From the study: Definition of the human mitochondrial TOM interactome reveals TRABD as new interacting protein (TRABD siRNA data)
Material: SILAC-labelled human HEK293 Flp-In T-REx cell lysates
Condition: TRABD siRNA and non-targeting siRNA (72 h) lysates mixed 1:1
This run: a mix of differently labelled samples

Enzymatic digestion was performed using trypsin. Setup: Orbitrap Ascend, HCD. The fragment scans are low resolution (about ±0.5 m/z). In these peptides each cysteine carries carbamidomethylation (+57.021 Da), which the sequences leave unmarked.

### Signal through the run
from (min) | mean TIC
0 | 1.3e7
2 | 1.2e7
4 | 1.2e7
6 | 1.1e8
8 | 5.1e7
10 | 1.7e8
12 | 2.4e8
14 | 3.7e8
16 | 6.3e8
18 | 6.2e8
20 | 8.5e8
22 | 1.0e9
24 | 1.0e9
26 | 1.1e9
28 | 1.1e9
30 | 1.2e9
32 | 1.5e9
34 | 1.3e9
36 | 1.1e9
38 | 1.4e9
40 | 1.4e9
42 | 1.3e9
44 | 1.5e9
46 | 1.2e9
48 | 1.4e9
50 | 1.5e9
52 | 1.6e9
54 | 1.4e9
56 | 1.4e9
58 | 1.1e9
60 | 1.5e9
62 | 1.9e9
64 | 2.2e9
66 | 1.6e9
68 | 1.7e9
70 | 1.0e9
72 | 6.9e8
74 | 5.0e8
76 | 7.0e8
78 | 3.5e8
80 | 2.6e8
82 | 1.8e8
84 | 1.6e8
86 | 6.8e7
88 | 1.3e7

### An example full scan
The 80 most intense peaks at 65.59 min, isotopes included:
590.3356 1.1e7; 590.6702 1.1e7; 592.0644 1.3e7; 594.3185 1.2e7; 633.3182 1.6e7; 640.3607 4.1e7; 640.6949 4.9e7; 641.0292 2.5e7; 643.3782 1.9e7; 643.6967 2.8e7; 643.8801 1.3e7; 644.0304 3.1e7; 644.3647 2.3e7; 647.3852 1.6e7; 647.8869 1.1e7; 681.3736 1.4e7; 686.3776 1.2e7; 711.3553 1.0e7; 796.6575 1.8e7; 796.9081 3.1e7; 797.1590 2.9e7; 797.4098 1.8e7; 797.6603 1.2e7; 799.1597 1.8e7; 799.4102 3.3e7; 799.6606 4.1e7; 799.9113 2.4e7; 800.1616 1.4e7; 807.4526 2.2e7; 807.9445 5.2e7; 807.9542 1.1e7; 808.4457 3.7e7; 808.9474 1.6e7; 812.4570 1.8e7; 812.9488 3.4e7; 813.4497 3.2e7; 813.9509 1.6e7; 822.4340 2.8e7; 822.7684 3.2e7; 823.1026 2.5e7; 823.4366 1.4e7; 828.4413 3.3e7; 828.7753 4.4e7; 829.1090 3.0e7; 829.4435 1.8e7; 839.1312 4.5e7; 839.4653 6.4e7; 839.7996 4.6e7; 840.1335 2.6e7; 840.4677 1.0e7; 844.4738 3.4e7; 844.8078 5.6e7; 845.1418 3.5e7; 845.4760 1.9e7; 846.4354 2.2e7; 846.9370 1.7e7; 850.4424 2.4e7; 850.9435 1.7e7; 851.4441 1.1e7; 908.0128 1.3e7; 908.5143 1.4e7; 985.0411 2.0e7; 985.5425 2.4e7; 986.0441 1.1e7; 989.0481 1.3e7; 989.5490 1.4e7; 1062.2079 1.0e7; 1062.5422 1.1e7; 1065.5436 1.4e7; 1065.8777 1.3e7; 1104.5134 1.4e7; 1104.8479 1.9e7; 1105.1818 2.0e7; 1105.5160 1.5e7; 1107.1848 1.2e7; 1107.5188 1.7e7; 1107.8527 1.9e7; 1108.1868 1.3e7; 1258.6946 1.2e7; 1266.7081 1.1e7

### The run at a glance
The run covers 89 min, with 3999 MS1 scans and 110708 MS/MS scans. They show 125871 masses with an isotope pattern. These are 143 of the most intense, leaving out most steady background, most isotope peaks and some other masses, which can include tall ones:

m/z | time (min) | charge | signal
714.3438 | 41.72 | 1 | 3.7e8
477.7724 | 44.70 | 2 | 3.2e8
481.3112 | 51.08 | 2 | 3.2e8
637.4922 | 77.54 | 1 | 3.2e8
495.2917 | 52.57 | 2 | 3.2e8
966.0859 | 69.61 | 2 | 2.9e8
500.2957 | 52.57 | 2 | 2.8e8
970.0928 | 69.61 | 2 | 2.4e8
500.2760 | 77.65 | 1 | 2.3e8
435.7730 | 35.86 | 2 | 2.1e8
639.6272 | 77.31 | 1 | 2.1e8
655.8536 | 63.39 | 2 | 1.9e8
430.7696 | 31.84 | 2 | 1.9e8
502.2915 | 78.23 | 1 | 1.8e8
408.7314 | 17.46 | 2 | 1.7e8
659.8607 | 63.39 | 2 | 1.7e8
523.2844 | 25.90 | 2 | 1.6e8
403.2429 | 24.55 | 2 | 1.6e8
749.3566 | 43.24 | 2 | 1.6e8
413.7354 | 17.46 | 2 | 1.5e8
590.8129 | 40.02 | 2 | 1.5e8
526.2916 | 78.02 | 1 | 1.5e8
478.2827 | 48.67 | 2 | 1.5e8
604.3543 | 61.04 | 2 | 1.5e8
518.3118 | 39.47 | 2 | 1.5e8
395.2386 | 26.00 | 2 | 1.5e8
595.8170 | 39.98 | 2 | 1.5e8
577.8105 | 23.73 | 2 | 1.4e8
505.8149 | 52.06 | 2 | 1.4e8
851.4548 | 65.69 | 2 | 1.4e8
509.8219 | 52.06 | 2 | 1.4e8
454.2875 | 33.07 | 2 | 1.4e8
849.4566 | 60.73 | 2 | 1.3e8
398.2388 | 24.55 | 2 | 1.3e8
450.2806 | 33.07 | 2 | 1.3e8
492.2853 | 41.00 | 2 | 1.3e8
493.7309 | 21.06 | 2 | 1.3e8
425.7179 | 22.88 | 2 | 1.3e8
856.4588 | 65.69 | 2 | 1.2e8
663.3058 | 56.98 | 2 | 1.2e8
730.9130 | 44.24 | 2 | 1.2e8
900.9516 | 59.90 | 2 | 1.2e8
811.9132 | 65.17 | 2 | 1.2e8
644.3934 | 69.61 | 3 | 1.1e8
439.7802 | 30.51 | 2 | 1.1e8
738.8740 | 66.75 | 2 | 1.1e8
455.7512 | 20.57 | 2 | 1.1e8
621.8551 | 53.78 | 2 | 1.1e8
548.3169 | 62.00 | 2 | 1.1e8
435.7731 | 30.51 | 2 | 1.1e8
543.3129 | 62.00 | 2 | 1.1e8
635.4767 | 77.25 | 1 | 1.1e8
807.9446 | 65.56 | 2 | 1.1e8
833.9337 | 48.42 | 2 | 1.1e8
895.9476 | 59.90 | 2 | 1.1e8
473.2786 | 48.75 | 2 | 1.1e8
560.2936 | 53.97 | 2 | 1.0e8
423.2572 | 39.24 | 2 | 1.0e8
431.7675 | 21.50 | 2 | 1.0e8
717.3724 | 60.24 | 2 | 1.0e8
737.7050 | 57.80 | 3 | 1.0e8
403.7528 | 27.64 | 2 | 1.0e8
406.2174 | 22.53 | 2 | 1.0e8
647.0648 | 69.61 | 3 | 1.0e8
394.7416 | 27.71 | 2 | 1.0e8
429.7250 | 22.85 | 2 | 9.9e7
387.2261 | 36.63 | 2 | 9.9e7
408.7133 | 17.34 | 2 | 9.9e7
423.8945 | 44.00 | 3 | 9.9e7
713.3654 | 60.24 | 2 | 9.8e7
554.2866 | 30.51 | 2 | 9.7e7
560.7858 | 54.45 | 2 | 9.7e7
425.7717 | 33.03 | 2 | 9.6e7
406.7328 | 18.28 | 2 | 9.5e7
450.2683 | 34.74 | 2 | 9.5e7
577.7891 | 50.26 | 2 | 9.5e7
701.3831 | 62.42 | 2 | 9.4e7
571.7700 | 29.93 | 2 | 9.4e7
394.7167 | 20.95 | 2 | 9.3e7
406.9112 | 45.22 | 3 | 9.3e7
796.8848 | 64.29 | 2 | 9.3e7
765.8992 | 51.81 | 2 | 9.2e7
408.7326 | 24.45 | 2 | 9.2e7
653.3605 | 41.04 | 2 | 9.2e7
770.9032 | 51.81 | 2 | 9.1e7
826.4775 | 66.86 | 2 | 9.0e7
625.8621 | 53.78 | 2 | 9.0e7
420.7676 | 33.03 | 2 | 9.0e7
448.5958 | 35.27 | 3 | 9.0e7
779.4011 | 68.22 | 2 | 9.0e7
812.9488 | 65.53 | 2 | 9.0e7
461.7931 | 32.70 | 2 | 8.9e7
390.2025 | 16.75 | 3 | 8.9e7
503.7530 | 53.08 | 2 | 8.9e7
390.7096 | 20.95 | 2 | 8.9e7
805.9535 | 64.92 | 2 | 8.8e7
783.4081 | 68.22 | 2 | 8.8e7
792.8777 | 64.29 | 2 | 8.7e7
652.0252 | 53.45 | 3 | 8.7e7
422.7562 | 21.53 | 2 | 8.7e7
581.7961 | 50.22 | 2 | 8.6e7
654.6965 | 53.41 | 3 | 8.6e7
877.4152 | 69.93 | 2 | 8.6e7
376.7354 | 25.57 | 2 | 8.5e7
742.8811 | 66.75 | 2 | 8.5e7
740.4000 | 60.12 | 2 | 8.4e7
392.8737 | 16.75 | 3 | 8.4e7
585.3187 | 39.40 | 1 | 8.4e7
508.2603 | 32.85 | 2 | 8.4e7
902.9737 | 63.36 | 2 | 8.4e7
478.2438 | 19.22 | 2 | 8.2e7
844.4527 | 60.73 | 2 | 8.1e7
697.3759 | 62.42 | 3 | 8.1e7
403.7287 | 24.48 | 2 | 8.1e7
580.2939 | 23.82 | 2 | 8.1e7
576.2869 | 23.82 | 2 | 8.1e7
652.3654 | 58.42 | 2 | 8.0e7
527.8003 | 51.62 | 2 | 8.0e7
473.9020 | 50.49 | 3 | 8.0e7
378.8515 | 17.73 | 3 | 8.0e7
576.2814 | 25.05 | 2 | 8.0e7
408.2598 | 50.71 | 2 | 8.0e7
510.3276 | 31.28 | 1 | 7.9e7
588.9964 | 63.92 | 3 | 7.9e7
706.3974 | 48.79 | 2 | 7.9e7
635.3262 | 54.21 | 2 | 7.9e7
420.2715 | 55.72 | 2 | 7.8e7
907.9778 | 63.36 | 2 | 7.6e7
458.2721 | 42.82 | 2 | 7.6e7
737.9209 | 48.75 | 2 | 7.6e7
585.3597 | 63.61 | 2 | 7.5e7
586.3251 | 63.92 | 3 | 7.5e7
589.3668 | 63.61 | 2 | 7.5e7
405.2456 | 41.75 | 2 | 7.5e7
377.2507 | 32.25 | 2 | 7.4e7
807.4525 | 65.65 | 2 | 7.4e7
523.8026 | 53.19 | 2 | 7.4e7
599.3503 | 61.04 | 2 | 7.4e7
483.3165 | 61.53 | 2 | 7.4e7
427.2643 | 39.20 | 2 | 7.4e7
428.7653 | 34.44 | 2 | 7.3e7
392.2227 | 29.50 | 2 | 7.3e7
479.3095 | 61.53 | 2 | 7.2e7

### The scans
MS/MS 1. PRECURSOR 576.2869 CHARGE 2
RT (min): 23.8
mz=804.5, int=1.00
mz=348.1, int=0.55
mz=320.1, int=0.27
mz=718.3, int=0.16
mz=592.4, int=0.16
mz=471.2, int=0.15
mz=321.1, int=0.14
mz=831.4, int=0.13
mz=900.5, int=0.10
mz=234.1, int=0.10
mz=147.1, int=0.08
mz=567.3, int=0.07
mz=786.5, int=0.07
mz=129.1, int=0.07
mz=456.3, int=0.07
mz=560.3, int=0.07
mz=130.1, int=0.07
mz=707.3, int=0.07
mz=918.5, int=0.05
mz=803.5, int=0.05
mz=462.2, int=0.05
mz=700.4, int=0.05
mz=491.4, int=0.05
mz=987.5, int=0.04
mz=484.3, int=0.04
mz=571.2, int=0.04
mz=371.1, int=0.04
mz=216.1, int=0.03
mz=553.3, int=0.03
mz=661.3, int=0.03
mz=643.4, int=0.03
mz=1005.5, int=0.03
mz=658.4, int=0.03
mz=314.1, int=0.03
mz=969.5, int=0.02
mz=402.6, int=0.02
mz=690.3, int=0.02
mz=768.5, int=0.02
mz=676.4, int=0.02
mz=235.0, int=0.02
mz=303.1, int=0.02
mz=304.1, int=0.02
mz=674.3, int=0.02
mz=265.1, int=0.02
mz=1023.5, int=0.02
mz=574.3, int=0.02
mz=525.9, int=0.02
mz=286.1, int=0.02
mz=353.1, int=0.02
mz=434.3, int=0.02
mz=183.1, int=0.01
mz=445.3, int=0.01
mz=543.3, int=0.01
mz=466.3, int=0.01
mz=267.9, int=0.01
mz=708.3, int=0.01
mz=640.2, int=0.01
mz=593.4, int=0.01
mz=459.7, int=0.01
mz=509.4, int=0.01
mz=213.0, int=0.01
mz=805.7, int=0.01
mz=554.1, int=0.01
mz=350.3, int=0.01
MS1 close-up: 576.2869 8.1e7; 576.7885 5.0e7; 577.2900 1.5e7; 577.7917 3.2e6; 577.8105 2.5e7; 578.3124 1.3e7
Sequences that fit:
- [Gln->pyro-Glu]-QVHPDTGISSK (very high)
Peaks accounted for: 804.5 is y8; 348.1 is b3; 320.1 is a3; 718.3 is b7; 592.4 is y6; 471.2 is y9²⁺; 321.1 is y3; 831.4 is b8; 900.5 is b9-H2O; 234.1 is y2; 147.1 is y1; 567.3 is parent-H2O²⁺; 786.5 is y8-H2O; 129.1 is y1-H2O; 560.3 is b5; 707.3 is y7; 918.5 is b9; 803.5 is a8; 462.2 is y9-H2O²⁺; 700.4 is b7-H2O; 491.4 is y5; 987.5 is b10-H2O; 216.1 is y2-H2O; 661.3 is b6; 643.4 is b6-H2O; 1005.5 is b10; 402.6 is y8²⁺; 434.3 is y4; 708.3 is y7+i; 593.4 is y6+i

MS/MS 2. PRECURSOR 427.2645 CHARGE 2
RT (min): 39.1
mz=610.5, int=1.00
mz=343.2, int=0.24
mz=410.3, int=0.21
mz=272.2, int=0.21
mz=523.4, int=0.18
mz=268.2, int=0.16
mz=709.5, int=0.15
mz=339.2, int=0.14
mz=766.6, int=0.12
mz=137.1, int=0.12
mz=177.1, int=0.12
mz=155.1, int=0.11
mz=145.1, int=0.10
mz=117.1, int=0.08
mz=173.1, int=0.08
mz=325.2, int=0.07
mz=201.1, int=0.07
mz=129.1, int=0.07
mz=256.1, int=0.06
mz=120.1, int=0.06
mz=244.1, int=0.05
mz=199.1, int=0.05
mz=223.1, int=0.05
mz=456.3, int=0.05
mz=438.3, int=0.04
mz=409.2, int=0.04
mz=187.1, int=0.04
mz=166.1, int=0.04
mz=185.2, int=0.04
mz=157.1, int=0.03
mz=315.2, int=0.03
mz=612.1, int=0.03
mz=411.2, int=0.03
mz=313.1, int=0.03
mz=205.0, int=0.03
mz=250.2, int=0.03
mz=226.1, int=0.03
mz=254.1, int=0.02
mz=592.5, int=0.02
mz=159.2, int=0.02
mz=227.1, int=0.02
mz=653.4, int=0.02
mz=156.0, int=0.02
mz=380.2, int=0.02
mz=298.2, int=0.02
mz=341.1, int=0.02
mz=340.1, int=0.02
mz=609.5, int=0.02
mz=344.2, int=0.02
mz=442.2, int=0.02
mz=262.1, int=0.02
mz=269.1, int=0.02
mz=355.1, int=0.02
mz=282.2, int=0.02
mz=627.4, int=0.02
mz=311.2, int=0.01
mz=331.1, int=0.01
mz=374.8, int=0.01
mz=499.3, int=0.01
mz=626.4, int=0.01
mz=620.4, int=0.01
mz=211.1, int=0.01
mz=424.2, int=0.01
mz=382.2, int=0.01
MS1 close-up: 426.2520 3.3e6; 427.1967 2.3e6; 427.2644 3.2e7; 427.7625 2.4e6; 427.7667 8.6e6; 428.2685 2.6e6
Sequences that fit:
- SGVSLAALK[Label:13C(6)15N(2)] (very high)
Peaks accounted for: 610.5 is y6; 410.3 is y4; 523.4 is y5; 268.2 is y2; 709.5 is y7; 339.2 is y3; 766.6 is y8; 137.1 is y1-H2O; 155.1 is y1; 145.1 is b2; 117.1 is a2; 244.1 is b3; 411.2 is y4+i; 313.1 is b4-H2O; 250.2 is y2-H2O; 226.1 is b3-H2O; 592.5 is y6-H2O

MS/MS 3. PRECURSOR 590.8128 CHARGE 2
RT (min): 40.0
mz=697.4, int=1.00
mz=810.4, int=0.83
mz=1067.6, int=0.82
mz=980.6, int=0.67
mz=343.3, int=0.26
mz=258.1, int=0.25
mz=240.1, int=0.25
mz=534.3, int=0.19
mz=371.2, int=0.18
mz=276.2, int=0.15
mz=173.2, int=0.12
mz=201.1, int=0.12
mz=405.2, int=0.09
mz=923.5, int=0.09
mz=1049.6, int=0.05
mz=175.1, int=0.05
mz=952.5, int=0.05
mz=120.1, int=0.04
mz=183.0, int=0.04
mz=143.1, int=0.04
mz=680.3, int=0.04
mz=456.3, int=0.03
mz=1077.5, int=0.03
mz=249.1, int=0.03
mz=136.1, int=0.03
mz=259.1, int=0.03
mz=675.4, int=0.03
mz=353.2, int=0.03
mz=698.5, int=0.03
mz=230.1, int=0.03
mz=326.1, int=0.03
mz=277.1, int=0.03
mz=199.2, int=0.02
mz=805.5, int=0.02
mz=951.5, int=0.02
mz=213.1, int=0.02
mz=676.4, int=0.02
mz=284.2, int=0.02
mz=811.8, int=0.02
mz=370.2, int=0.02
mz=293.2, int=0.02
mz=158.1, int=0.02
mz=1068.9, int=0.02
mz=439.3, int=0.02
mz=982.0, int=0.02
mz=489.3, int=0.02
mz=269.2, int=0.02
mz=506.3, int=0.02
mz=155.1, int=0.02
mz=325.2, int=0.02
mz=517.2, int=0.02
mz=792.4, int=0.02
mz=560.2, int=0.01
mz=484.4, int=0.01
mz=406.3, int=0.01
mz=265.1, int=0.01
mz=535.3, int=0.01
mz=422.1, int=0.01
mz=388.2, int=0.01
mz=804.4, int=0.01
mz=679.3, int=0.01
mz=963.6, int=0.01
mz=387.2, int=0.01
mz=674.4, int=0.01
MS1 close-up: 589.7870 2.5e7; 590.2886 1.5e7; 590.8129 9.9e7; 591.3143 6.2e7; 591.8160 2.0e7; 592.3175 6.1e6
Sequences that fit:
- ISGLIYEETR (very high)
Peaks accounted for: 697.4 is y5; 810.4 is y6; 1067.6 is y9; 980.6 is y8; 343.3 is a4; 258.1 is b3; 240.1 is b3-H2O; 534.3 is y4; 371.2 is b4; 276.2 is y2; 173.2 is a2; 201.1 is b2; 405.2 is y3; 923.5 is y7; 1049.6 is y9-H2O; 175.1 is y1; 183.0 is b2-H2O; 680.3 is y5-NH3; 456.3 is a5; 136.1 is immonium Y; 353.2 is b4-H2O; 698.5 is y5+i; 230.1 is a3; 484.4 is b5; 406.3 is y3+i; 535.3 is y4+i

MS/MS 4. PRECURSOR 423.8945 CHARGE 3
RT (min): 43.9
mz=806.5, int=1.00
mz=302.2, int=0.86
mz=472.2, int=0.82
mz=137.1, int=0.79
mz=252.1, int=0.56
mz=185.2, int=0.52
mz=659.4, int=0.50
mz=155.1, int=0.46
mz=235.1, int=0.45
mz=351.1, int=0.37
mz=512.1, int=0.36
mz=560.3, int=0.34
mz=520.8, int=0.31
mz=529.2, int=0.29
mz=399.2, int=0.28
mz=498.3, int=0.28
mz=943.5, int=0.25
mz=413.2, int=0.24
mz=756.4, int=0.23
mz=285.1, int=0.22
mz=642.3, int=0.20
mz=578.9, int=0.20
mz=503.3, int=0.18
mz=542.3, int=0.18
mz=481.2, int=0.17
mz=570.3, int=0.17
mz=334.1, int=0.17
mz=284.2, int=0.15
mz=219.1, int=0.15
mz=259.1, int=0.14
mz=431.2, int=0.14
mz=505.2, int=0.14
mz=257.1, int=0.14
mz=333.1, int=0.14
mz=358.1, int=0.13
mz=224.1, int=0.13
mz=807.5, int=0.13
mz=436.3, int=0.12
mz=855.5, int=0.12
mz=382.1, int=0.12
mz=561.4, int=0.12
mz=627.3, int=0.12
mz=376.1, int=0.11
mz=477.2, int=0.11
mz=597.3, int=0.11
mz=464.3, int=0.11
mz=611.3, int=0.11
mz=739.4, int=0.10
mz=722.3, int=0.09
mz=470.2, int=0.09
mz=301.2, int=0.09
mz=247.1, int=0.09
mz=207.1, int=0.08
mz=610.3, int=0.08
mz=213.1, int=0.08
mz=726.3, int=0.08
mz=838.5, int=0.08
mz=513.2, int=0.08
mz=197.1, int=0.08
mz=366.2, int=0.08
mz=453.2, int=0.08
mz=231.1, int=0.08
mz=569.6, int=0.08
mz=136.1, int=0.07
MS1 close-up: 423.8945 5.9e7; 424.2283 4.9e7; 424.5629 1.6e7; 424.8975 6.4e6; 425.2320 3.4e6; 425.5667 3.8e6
Sequences that fit:
- LVNHFVEEFK[Label:13C(6)15N(2)] (very high)
Peaks accounted for: 806.5 is y6; 302.2 is y2; 472.2 is y7²⁺; 137.1 is y1-H2O; 185.2 is a2; 659.4 is y5; 155.1 is y1; 560.3 is y4; 529.2 is y8²⁺; 943.5 is y7; 642.3 is y5-NH3; 578.9 is y9²⁺; 542.3 is y4-H2O; 284.2 is y2-H2O; 431.2 is y3; 807.5 is y6+i; 436.3 is a4; 561.4 is y4+i; 464.3 is b4; 611.3 is b5; 213.1 is b2

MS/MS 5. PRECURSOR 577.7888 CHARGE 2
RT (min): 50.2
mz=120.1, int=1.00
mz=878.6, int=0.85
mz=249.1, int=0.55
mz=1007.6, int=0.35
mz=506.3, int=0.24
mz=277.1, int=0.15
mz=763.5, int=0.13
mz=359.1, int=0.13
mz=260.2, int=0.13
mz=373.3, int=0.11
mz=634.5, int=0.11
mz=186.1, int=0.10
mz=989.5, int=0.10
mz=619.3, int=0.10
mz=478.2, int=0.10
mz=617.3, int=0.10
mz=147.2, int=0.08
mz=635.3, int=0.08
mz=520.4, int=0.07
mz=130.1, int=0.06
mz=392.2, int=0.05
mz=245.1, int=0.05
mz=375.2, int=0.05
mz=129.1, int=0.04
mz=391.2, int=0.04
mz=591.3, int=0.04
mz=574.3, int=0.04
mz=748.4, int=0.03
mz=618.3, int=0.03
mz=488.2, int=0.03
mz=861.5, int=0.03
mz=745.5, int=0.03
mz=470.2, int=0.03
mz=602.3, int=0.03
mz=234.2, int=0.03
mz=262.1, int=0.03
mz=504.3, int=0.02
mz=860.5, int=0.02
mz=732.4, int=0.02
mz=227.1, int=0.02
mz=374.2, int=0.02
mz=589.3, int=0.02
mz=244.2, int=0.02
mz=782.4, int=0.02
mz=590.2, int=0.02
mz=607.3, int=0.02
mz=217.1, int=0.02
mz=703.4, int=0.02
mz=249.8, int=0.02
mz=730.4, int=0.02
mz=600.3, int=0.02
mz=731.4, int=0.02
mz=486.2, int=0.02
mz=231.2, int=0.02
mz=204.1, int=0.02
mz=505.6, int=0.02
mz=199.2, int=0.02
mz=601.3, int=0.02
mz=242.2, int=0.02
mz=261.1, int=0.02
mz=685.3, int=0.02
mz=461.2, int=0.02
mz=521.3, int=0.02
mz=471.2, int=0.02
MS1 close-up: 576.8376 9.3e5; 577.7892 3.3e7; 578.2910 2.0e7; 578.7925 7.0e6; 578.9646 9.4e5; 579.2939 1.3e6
Sequences that fit:
- FEDENFILK (very high)
Peaks accounted for: 878.6 is y7; 249.1 is a2; 1007.6 is y8; 277.1 is b2; 763.5 is y6; 260.2 is y2; 373.3 is y3; 634.5 is y5; 989.5 is y8-H2O; 617.3 is b5-H2O; 147.2 is y1; 635.3 is b5; 520.4 is y4; 130.1 is y1-NH3; 392.2 is b3; 375.2 is b3-NH3; 129.1 is y1-H2O; 861.5 is y7-NH3; 745.5 is y6-H2O; 860.5 is y7-H2O; 782.4 is b6; 607.3 is a5

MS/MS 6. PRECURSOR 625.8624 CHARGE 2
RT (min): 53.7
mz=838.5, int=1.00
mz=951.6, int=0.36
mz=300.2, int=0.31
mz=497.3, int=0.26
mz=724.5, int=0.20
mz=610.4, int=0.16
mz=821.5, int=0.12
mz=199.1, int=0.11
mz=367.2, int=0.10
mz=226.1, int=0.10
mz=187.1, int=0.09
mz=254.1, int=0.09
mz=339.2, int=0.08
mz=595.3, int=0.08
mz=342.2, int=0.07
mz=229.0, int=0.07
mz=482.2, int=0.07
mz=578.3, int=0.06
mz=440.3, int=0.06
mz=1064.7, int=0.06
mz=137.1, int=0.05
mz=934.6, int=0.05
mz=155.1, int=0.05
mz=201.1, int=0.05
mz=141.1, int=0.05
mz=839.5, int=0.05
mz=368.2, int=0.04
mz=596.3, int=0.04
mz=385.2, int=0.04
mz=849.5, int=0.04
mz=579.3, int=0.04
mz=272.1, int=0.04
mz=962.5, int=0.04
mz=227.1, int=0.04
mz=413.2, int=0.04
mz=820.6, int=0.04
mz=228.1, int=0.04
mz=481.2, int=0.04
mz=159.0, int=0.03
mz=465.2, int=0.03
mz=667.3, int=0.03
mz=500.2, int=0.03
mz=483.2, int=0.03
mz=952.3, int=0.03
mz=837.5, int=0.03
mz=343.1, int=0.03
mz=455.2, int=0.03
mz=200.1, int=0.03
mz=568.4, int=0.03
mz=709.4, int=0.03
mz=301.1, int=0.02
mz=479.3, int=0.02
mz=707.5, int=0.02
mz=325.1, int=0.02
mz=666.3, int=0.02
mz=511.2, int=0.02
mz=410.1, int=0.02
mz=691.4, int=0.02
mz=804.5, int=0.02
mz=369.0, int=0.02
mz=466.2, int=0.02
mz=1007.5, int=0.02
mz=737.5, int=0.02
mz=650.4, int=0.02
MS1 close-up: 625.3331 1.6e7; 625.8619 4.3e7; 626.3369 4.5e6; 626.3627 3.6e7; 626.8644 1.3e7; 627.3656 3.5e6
Sequences that fit:
- ADLINNLGTIAK[Label:13C(6)15N(2)] (very high)
Peaks accounted for: 838.5 is y8; 951.6 is y9; 300.2 is b3; 497.3 is y5; 724.5 is y7; 610.4 is y6; 821.5 is y8-NH3; 226.1 is y2; 187.1 is b2; 339.2 is y3; 440.3 is y4; 1064.7 is y10; 137.1 is y1-H2O; 934.6 is y9-NH3; 155.1 is y1; 839.5 is y8+i; 385.2 is a4; 272.1 is a3; 413.2 is b4; 820.6 is y8-H2O; 159.0 is a2; 479.3 is y5-H2O; 707.5 is y7-NH3; 1007.5 is b10-H2O; 737.5 is b7-NH3

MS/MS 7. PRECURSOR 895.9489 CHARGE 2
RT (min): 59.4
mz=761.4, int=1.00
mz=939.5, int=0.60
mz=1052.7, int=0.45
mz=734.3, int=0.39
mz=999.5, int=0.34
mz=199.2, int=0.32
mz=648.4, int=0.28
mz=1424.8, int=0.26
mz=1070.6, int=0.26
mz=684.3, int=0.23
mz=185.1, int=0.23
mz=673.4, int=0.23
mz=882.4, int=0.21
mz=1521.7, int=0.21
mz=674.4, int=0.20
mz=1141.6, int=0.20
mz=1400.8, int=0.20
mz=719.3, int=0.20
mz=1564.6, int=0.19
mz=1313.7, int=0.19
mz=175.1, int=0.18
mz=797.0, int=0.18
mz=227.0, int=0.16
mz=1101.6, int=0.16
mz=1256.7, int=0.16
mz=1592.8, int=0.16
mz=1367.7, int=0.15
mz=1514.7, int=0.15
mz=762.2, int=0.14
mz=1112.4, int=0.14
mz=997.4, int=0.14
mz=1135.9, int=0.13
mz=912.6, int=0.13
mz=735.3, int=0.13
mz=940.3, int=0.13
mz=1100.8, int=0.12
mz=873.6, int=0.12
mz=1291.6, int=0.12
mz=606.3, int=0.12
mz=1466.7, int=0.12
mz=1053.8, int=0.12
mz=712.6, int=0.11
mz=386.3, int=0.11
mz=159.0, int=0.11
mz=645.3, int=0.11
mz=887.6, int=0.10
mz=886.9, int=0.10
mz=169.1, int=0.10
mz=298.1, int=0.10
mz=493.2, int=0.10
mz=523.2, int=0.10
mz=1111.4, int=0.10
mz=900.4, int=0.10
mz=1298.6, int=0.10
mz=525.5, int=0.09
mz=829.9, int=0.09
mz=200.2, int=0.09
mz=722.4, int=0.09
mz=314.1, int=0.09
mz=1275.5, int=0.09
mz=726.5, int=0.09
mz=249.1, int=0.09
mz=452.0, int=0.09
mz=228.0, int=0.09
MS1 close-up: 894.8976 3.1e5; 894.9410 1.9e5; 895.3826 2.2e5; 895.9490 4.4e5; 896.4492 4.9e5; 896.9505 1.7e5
Sequences that fit:
- TPAPGPEAASGEWELLR[Label:13C(6)15N(4)] (very high)
Peaks accounted for: 761.4 is y14²⁺; 999.5 is y8; 199.2 is b2; 1424.8 is y13; 1070.6 is y9; 684.3 is y12²⁺; 185.1 is y1; 1521.7 is y14; 1141.6 is y10; 797.0 is y15²⁺; 1592.8 is y15; 1367.7 is y12; 912.6 is y7; 159.0 is immonium W; 886.9 is parent-H2O²⁺; 298.1 is y2; 493.2 is a6; 523.2 is y4-NH3; 726.5 is y5

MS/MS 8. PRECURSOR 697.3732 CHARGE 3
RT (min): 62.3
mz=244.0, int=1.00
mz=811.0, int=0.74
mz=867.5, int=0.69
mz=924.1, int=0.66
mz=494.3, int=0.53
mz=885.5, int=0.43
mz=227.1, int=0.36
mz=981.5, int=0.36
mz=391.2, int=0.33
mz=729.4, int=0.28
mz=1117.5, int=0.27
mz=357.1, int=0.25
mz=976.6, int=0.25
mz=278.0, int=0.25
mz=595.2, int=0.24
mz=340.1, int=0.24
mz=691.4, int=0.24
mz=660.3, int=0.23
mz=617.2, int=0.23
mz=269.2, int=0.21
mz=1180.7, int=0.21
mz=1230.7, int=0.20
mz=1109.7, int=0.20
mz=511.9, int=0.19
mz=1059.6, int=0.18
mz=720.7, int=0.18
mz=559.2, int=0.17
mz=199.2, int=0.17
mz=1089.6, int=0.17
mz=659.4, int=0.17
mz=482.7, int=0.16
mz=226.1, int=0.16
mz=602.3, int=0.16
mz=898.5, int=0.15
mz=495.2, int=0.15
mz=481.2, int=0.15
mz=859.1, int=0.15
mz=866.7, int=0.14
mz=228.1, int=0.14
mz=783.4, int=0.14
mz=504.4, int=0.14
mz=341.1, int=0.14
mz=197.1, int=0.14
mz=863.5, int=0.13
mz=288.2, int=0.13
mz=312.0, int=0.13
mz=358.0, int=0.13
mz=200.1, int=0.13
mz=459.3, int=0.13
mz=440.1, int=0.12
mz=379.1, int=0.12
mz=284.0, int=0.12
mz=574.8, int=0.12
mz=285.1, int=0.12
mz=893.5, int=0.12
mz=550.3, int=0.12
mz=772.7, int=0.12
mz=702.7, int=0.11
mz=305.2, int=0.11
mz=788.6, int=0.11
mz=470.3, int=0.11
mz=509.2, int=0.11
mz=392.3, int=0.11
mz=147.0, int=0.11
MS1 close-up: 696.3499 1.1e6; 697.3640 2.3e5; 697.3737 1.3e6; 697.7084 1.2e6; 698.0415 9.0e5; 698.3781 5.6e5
Sequences that fit:
- DQLIYNLLK[Label:13C(6)15N(2)]EEQTPQNK[Label:13C(6)15N(2)] (very high)
Peaks accounted for: 244.0 is b2; 811.0 is y13²⁺; 867.5 is y14²⁺; 924.1 is y15²⁺; 494.3 is y4; 227.1 is b2-NH3; 981.5 is y8; 729.4 is y12²⁺ or b6-H2O; 1117.5 is y9; 357.1 is b3; 595.2 is y5; 340.1 is b3-NH3; 691.4 is parent-H2O³⁺; 269.2 is y2; 1230.7 is y10; 1109.7 is b9; 559.2 is y9²⁺; 199.2 is y3²⁺; 226.1 is b2-H2O; 495.2 is y4+i; 379.1 is y3-H2O; 470.3 is b4

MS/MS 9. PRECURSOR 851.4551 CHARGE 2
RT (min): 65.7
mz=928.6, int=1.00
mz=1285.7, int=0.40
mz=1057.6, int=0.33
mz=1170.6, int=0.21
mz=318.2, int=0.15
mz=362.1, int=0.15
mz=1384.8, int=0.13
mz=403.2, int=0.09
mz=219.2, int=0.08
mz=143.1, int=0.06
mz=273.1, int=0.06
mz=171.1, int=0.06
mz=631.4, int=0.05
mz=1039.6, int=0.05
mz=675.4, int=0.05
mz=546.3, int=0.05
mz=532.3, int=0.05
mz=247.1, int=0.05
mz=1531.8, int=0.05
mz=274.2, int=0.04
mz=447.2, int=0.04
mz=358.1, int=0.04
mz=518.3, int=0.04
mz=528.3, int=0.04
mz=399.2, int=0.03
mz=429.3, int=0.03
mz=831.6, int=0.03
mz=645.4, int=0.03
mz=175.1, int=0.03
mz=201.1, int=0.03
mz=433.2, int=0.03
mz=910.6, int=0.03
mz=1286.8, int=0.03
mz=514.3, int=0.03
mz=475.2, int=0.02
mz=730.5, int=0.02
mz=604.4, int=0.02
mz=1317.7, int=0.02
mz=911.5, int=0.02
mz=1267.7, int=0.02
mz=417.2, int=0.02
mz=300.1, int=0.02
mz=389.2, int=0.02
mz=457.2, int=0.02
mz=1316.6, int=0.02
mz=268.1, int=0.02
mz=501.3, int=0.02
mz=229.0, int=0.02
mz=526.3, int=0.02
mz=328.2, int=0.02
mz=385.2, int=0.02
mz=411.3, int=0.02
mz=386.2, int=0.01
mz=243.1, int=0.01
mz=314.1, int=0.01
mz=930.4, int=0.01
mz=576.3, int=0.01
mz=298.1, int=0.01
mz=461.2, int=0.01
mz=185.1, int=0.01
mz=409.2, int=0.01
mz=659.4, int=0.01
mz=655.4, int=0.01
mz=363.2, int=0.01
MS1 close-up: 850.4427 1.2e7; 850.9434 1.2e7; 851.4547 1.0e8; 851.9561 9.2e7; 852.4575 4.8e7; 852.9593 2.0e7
Sequences that fit:
- AVFVDLEPTVIDEVR (very high)
Peaks accounted for: 928.6 is y8; 1285.7 is y11; 1057.6 is y9; 1170.6 is y10; 318.2 is b3; 1384.8 is y12; 403.2 is y3; 143.1 is a2; 171.1 is b2; 631.4 is y5; 1039.6 is y9-H2O; 532.3 is b5; 1531.8 is y13; 274.2 is y2; 518.3 is y4; 399.2 is b4-H2O; 831.6 is y7; 645.4 is b6; 175.1 is y1; 910.6 is y8-H2O; 1286.8 is y11+i; 514.3 is b5-H2O; 730.5 is y6; 1267.7 is y11-H2O; 417.2 is b4

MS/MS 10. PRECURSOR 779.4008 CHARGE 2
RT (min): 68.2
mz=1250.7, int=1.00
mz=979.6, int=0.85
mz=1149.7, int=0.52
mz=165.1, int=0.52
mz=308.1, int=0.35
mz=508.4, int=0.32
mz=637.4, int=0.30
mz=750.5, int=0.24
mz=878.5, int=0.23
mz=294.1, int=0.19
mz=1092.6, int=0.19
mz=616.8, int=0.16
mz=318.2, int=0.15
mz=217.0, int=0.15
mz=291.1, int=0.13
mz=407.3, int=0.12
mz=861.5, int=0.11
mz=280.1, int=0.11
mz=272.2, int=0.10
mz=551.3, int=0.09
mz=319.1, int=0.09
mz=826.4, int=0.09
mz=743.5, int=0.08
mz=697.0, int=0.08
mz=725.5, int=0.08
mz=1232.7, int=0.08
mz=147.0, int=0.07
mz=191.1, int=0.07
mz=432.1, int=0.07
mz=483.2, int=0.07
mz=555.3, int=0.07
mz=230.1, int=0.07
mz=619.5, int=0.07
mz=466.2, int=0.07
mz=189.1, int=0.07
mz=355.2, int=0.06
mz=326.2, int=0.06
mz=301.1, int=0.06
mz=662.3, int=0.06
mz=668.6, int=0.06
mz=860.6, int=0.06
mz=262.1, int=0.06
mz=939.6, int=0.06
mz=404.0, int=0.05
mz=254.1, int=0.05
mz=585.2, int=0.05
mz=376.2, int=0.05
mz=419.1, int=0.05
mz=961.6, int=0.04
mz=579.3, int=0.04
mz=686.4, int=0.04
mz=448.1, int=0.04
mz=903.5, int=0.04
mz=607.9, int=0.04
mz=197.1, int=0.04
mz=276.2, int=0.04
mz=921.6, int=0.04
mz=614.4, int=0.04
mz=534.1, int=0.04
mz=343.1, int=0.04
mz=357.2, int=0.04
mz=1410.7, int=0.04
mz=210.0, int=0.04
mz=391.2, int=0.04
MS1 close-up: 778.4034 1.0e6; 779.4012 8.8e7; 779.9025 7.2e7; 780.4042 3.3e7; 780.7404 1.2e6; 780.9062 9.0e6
Sequences that fit:
- FCTGLTQIETLFK (very high)
Peaks accounted for: 1250.7 is y11; 979.6 is y8; 1149.7 is y10; 308.1 is b2; 508.4 is y4; 637.4 is y5; 750.5 is y6; 878.5 is y7; 294.1 is y2; 1092.6 is y9; 616.8 is y11-H2O²⁺; 291.1 is b2-NH3; 407.3 is y3; 861.5 is y7-NH3; 280.1 is a2; 551.3 is a5; 1232.7 is y11-H2O; 147.0 is y1; 466.2 is b4; 662.3 is b6-H2O; 860.6 is y7-H2O; 961.6 is y8-H2O; 579.3 is b5; 448.1 is b4-H2O; 903.5 is b8-H2O; 276.2 is y2-H2O; 921.6 is b8; 1410.7 is y12; 391.2 is b3-H2O

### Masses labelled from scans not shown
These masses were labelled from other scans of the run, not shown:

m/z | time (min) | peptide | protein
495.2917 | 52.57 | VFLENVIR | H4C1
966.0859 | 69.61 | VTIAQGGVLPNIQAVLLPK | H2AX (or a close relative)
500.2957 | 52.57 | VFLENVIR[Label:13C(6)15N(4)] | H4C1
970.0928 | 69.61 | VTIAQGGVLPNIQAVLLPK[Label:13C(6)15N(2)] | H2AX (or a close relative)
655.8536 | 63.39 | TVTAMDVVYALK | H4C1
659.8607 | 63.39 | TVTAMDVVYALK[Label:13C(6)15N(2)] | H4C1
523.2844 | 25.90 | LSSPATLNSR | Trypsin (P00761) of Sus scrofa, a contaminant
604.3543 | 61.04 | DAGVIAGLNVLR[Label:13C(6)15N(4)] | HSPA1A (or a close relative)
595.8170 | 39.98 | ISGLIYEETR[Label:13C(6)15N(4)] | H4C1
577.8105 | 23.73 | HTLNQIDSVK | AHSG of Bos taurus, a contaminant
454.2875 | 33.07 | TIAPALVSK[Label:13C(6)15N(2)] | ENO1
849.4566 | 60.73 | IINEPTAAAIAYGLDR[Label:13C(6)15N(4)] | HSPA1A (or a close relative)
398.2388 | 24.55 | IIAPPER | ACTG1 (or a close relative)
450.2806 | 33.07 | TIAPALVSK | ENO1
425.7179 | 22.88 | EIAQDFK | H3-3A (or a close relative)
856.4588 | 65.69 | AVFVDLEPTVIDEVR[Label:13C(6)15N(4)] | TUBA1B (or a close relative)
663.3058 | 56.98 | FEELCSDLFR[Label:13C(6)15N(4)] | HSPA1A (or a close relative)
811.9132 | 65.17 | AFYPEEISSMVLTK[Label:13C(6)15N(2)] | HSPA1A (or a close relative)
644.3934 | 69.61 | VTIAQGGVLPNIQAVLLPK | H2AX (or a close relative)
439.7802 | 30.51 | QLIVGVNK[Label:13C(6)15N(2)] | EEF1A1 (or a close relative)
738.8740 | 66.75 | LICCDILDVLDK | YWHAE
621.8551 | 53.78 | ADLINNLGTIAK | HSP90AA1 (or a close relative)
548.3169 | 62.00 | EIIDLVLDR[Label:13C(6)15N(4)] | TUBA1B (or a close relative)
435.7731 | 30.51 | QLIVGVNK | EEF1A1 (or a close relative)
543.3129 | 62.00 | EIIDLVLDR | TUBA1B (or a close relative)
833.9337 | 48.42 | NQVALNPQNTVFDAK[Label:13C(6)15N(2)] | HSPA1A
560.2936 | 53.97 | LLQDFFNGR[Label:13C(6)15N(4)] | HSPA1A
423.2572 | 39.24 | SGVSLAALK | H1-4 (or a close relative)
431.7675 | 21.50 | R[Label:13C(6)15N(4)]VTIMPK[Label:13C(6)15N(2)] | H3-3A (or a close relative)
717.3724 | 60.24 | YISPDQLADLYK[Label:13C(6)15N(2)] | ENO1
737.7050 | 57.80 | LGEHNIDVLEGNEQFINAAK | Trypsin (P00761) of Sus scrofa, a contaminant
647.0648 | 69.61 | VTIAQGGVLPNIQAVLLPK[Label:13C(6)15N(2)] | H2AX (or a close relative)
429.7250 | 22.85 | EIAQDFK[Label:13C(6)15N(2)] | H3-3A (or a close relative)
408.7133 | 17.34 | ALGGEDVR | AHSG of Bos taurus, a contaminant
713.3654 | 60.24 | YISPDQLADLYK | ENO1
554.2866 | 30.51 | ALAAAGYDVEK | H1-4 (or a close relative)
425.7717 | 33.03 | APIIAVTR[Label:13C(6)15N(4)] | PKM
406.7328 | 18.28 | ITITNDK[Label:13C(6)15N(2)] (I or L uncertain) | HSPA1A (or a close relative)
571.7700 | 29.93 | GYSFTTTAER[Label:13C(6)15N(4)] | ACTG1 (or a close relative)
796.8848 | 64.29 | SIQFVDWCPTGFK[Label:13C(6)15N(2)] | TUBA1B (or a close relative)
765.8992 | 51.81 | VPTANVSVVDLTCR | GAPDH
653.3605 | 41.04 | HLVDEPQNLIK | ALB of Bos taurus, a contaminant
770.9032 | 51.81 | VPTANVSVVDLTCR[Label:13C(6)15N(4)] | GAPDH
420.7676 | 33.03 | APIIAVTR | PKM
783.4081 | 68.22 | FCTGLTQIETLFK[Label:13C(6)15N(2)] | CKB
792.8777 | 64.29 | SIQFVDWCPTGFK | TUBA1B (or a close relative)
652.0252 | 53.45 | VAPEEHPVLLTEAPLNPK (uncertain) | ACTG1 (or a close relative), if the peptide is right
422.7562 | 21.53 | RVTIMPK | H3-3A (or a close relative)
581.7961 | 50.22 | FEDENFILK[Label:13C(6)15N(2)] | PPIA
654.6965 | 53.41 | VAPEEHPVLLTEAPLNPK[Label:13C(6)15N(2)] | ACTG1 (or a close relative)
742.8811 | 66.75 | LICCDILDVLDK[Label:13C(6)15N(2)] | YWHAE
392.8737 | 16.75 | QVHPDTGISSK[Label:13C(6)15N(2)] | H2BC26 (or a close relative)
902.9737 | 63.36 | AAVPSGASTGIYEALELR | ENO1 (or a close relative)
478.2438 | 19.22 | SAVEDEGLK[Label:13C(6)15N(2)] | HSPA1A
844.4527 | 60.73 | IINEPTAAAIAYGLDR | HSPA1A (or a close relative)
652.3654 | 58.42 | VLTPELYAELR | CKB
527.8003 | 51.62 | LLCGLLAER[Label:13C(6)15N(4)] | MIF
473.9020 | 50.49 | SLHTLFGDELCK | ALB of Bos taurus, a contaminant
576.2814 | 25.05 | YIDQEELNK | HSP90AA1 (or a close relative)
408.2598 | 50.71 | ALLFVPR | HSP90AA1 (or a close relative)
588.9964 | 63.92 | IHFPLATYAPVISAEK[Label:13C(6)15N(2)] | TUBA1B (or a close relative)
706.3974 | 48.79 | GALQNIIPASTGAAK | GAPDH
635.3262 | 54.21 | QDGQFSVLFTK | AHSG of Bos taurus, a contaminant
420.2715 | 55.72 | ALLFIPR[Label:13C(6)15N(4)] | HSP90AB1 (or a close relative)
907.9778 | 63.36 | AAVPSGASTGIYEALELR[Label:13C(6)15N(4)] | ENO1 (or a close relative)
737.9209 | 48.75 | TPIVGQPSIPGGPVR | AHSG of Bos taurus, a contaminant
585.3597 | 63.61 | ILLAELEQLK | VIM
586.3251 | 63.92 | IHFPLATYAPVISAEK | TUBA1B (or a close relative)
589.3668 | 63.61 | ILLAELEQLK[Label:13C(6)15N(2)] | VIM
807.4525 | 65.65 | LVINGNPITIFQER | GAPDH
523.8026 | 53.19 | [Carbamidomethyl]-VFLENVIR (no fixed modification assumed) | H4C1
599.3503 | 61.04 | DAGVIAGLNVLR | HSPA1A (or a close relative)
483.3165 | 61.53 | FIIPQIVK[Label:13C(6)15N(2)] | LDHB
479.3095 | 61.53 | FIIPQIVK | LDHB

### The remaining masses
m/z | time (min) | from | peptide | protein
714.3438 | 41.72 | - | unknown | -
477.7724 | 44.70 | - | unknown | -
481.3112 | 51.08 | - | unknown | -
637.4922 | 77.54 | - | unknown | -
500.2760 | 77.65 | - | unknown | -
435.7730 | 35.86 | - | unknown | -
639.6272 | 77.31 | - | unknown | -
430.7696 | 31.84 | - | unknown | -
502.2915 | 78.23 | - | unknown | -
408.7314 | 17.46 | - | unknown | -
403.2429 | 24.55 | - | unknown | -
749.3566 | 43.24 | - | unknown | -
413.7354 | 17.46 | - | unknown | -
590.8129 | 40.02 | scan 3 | ISGLIYEETR | H4C1
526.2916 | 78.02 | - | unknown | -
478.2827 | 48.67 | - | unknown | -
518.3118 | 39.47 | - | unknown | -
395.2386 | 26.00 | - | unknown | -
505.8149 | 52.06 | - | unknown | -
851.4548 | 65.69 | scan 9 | AVFVDLEPTVIDEVR | TUBA1B (or a close relative)
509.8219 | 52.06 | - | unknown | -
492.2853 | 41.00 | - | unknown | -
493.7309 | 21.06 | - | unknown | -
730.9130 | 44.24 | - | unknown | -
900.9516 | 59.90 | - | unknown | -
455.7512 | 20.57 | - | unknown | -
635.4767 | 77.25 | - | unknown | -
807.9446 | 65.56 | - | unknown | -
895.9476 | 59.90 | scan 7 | TPAPGPEAASGEWELLR[Label:13C(6)15N(4)] | ESPL1
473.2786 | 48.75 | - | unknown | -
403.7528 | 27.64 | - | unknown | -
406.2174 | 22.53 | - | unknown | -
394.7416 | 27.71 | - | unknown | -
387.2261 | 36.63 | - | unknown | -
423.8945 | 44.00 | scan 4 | LVNHFVEEFK[Label:13C(6)15N(2)] | HSPA1A
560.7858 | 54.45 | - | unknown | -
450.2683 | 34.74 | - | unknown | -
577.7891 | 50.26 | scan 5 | FEDENFILK | PPIA
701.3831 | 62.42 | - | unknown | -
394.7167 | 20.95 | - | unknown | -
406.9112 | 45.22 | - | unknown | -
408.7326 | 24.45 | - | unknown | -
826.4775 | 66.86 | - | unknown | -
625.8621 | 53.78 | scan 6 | ADLINNLGTIAK[Label:13C(6)15N(2)] | HSP90AA1 (or a close relative)
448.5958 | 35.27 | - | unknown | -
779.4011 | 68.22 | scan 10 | FCTGLTQIETLFK | CKB
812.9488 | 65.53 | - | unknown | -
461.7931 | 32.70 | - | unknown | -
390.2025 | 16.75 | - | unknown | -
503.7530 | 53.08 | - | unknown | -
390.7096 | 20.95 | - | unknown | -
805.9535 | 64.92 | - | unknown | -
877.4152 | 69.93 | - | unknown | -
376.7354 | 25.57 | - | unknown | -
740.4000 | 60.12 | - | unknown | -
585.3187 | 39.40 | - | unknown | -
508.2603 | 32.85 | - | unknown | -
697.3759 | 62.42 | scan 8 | DQLIYNLLK[Label:13C(6)15N(2)]EEQTPQNK[Label:13C(6)15N(2)] | LDHA
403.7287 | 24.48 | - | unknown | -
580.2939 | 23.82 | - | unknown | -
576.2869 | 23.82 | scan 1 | [Gln->pyro-Glu]-QVHPDTGISSK | H2BC26 (or a close relative)
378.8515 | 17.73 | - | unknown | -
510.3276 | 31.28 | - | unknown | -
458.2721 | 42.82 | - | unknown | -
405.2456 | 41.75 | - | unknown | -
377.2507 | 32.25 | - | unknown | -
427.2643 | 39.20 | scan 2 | SGVSLAALK[Label:13C(6)15N(2)] | H1-4 (or a close relative)
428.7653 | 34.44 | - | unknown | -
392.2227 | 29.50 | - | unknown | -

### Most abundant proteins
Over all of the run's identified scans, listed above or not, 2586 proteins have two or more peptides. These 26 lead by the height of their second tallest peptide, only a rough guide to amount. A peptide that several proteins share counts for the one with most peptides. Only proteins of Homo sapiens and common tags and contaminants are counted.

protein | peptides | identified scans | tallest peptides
Histone H2AX (H2AX, P16104) | 9 | 30 | 3.2e8 2.9e8 1.8e8
Histone H4 (H4C1, P62805) | 7 | 37 | 3.2e8 1.9e8 1.5e8
Trypsin (P00761, Sus scrofa), a common contaminant | 10 | 37 | 5.0e8 1.6e8 1.0e8
Heat shock 70 kDa protein 1A (HSPA1A, P0DMV8) | 45 | 126 | 1.5e8 1.3e8 1.2e8
Elongation factor 1-alpha 1 (EEF1A1, P68104) (or a close relative) | 29 | 73 | 1.4e8 1.3e8 1.1e8
Histone H3.3 (H3-3A, P84243) | 9 | 22 | 1.8e8 1.3e8 1.0e8
Albumin (ALB, P02769, Bos taurus), a common contaminant | 59 | 139 | 1.6e8 1.2e8 9.2e7
Actin, cytoplasmic 2 (ACTG1, P63261) | 31 | 77 | 1.3e8 1.2e8 9.4e7
Tubulin alpha-1B chain (TUBA1B, P68363) (or a close relative) | 28 | 85 | 1.4e8 1.1e8 9.3e7
Histone H2B type 3-B (H2BC26, Q8N257) (or a close relative) | 6 | 23 | 3.4e8 1.1e8 8.4e7
Alpha-enolase (ENO1, P06733) | 28 | 83 | 1.4e8 1.0e8 8.4e7
Alpha-2-HS-glycoprotein (AHSG, P12763, Bos taurus), a common contaminant | 11 | 36 | 1.4e8 9.9e7 7.9e7
Histone H1.4 (H1-4, P10412) | 9 | 19 | 1.0e8 9.7e7 6.9e7
Heat shock protein HSP 90-alpha (HSP90AA1, P07900) | 52 | 152 | 1.1e8 9.2e7 8.0e7
Creatine kinase B-type (CKB, P12277) | 20 | 76 | 9.0e7 8.0e7 5.4e7
Glyceraldehyde-3-phosphate dehydrogenase (GAPDH, P04406) | 20 | 66 | 9.2e7 7.9e7 7.4e7
14-3-3 protein epsilon (YWHAE, P62258) | 24 | 61 | 1.1e8 7.8e7 4.5e7
Peptidyl-prolyl cis-trans isomerase A (PPIA, P62937) | 16 | 54 | 9.5e7 7.1e7 6.3e7
L-lactate dehydrogenase B chain (LDHB, P07195) | 19 | 61 | 7.4e7 6.8e7 4.9e7
Tubulin beta chain (TUBB, P07437) | 32 | 98 | 6.6e7 6.4e7 5.6e7
Elongation factor 2 (EEF2, P13639) | 58 | 148 | 6.6e7 6.3e7 4.9e7
Peroxiredoxin-1 (PRDX1, Q06830) | 16 | 29 | 7.2e7 6.1e7 5.7e7
Heat shock protein HSP 90-beta (HSP90AB1, P08238) | 29 | 87 | 7.8e7 5.5e7 4.4e7
Pyruvate kinase PKM (PKM, P14618) | 35 | 88 | 9.6e7 5.2e7 5.0e7
Vimentin (VIM, P08670) | 39 | 83 | 7.5e7 5.1e7 3.4e7
60 kDa heat shock protein, mitochondrial (HSPD1, P10809) | 35 | 74 | 5.6e7 5.1e7 4.6e7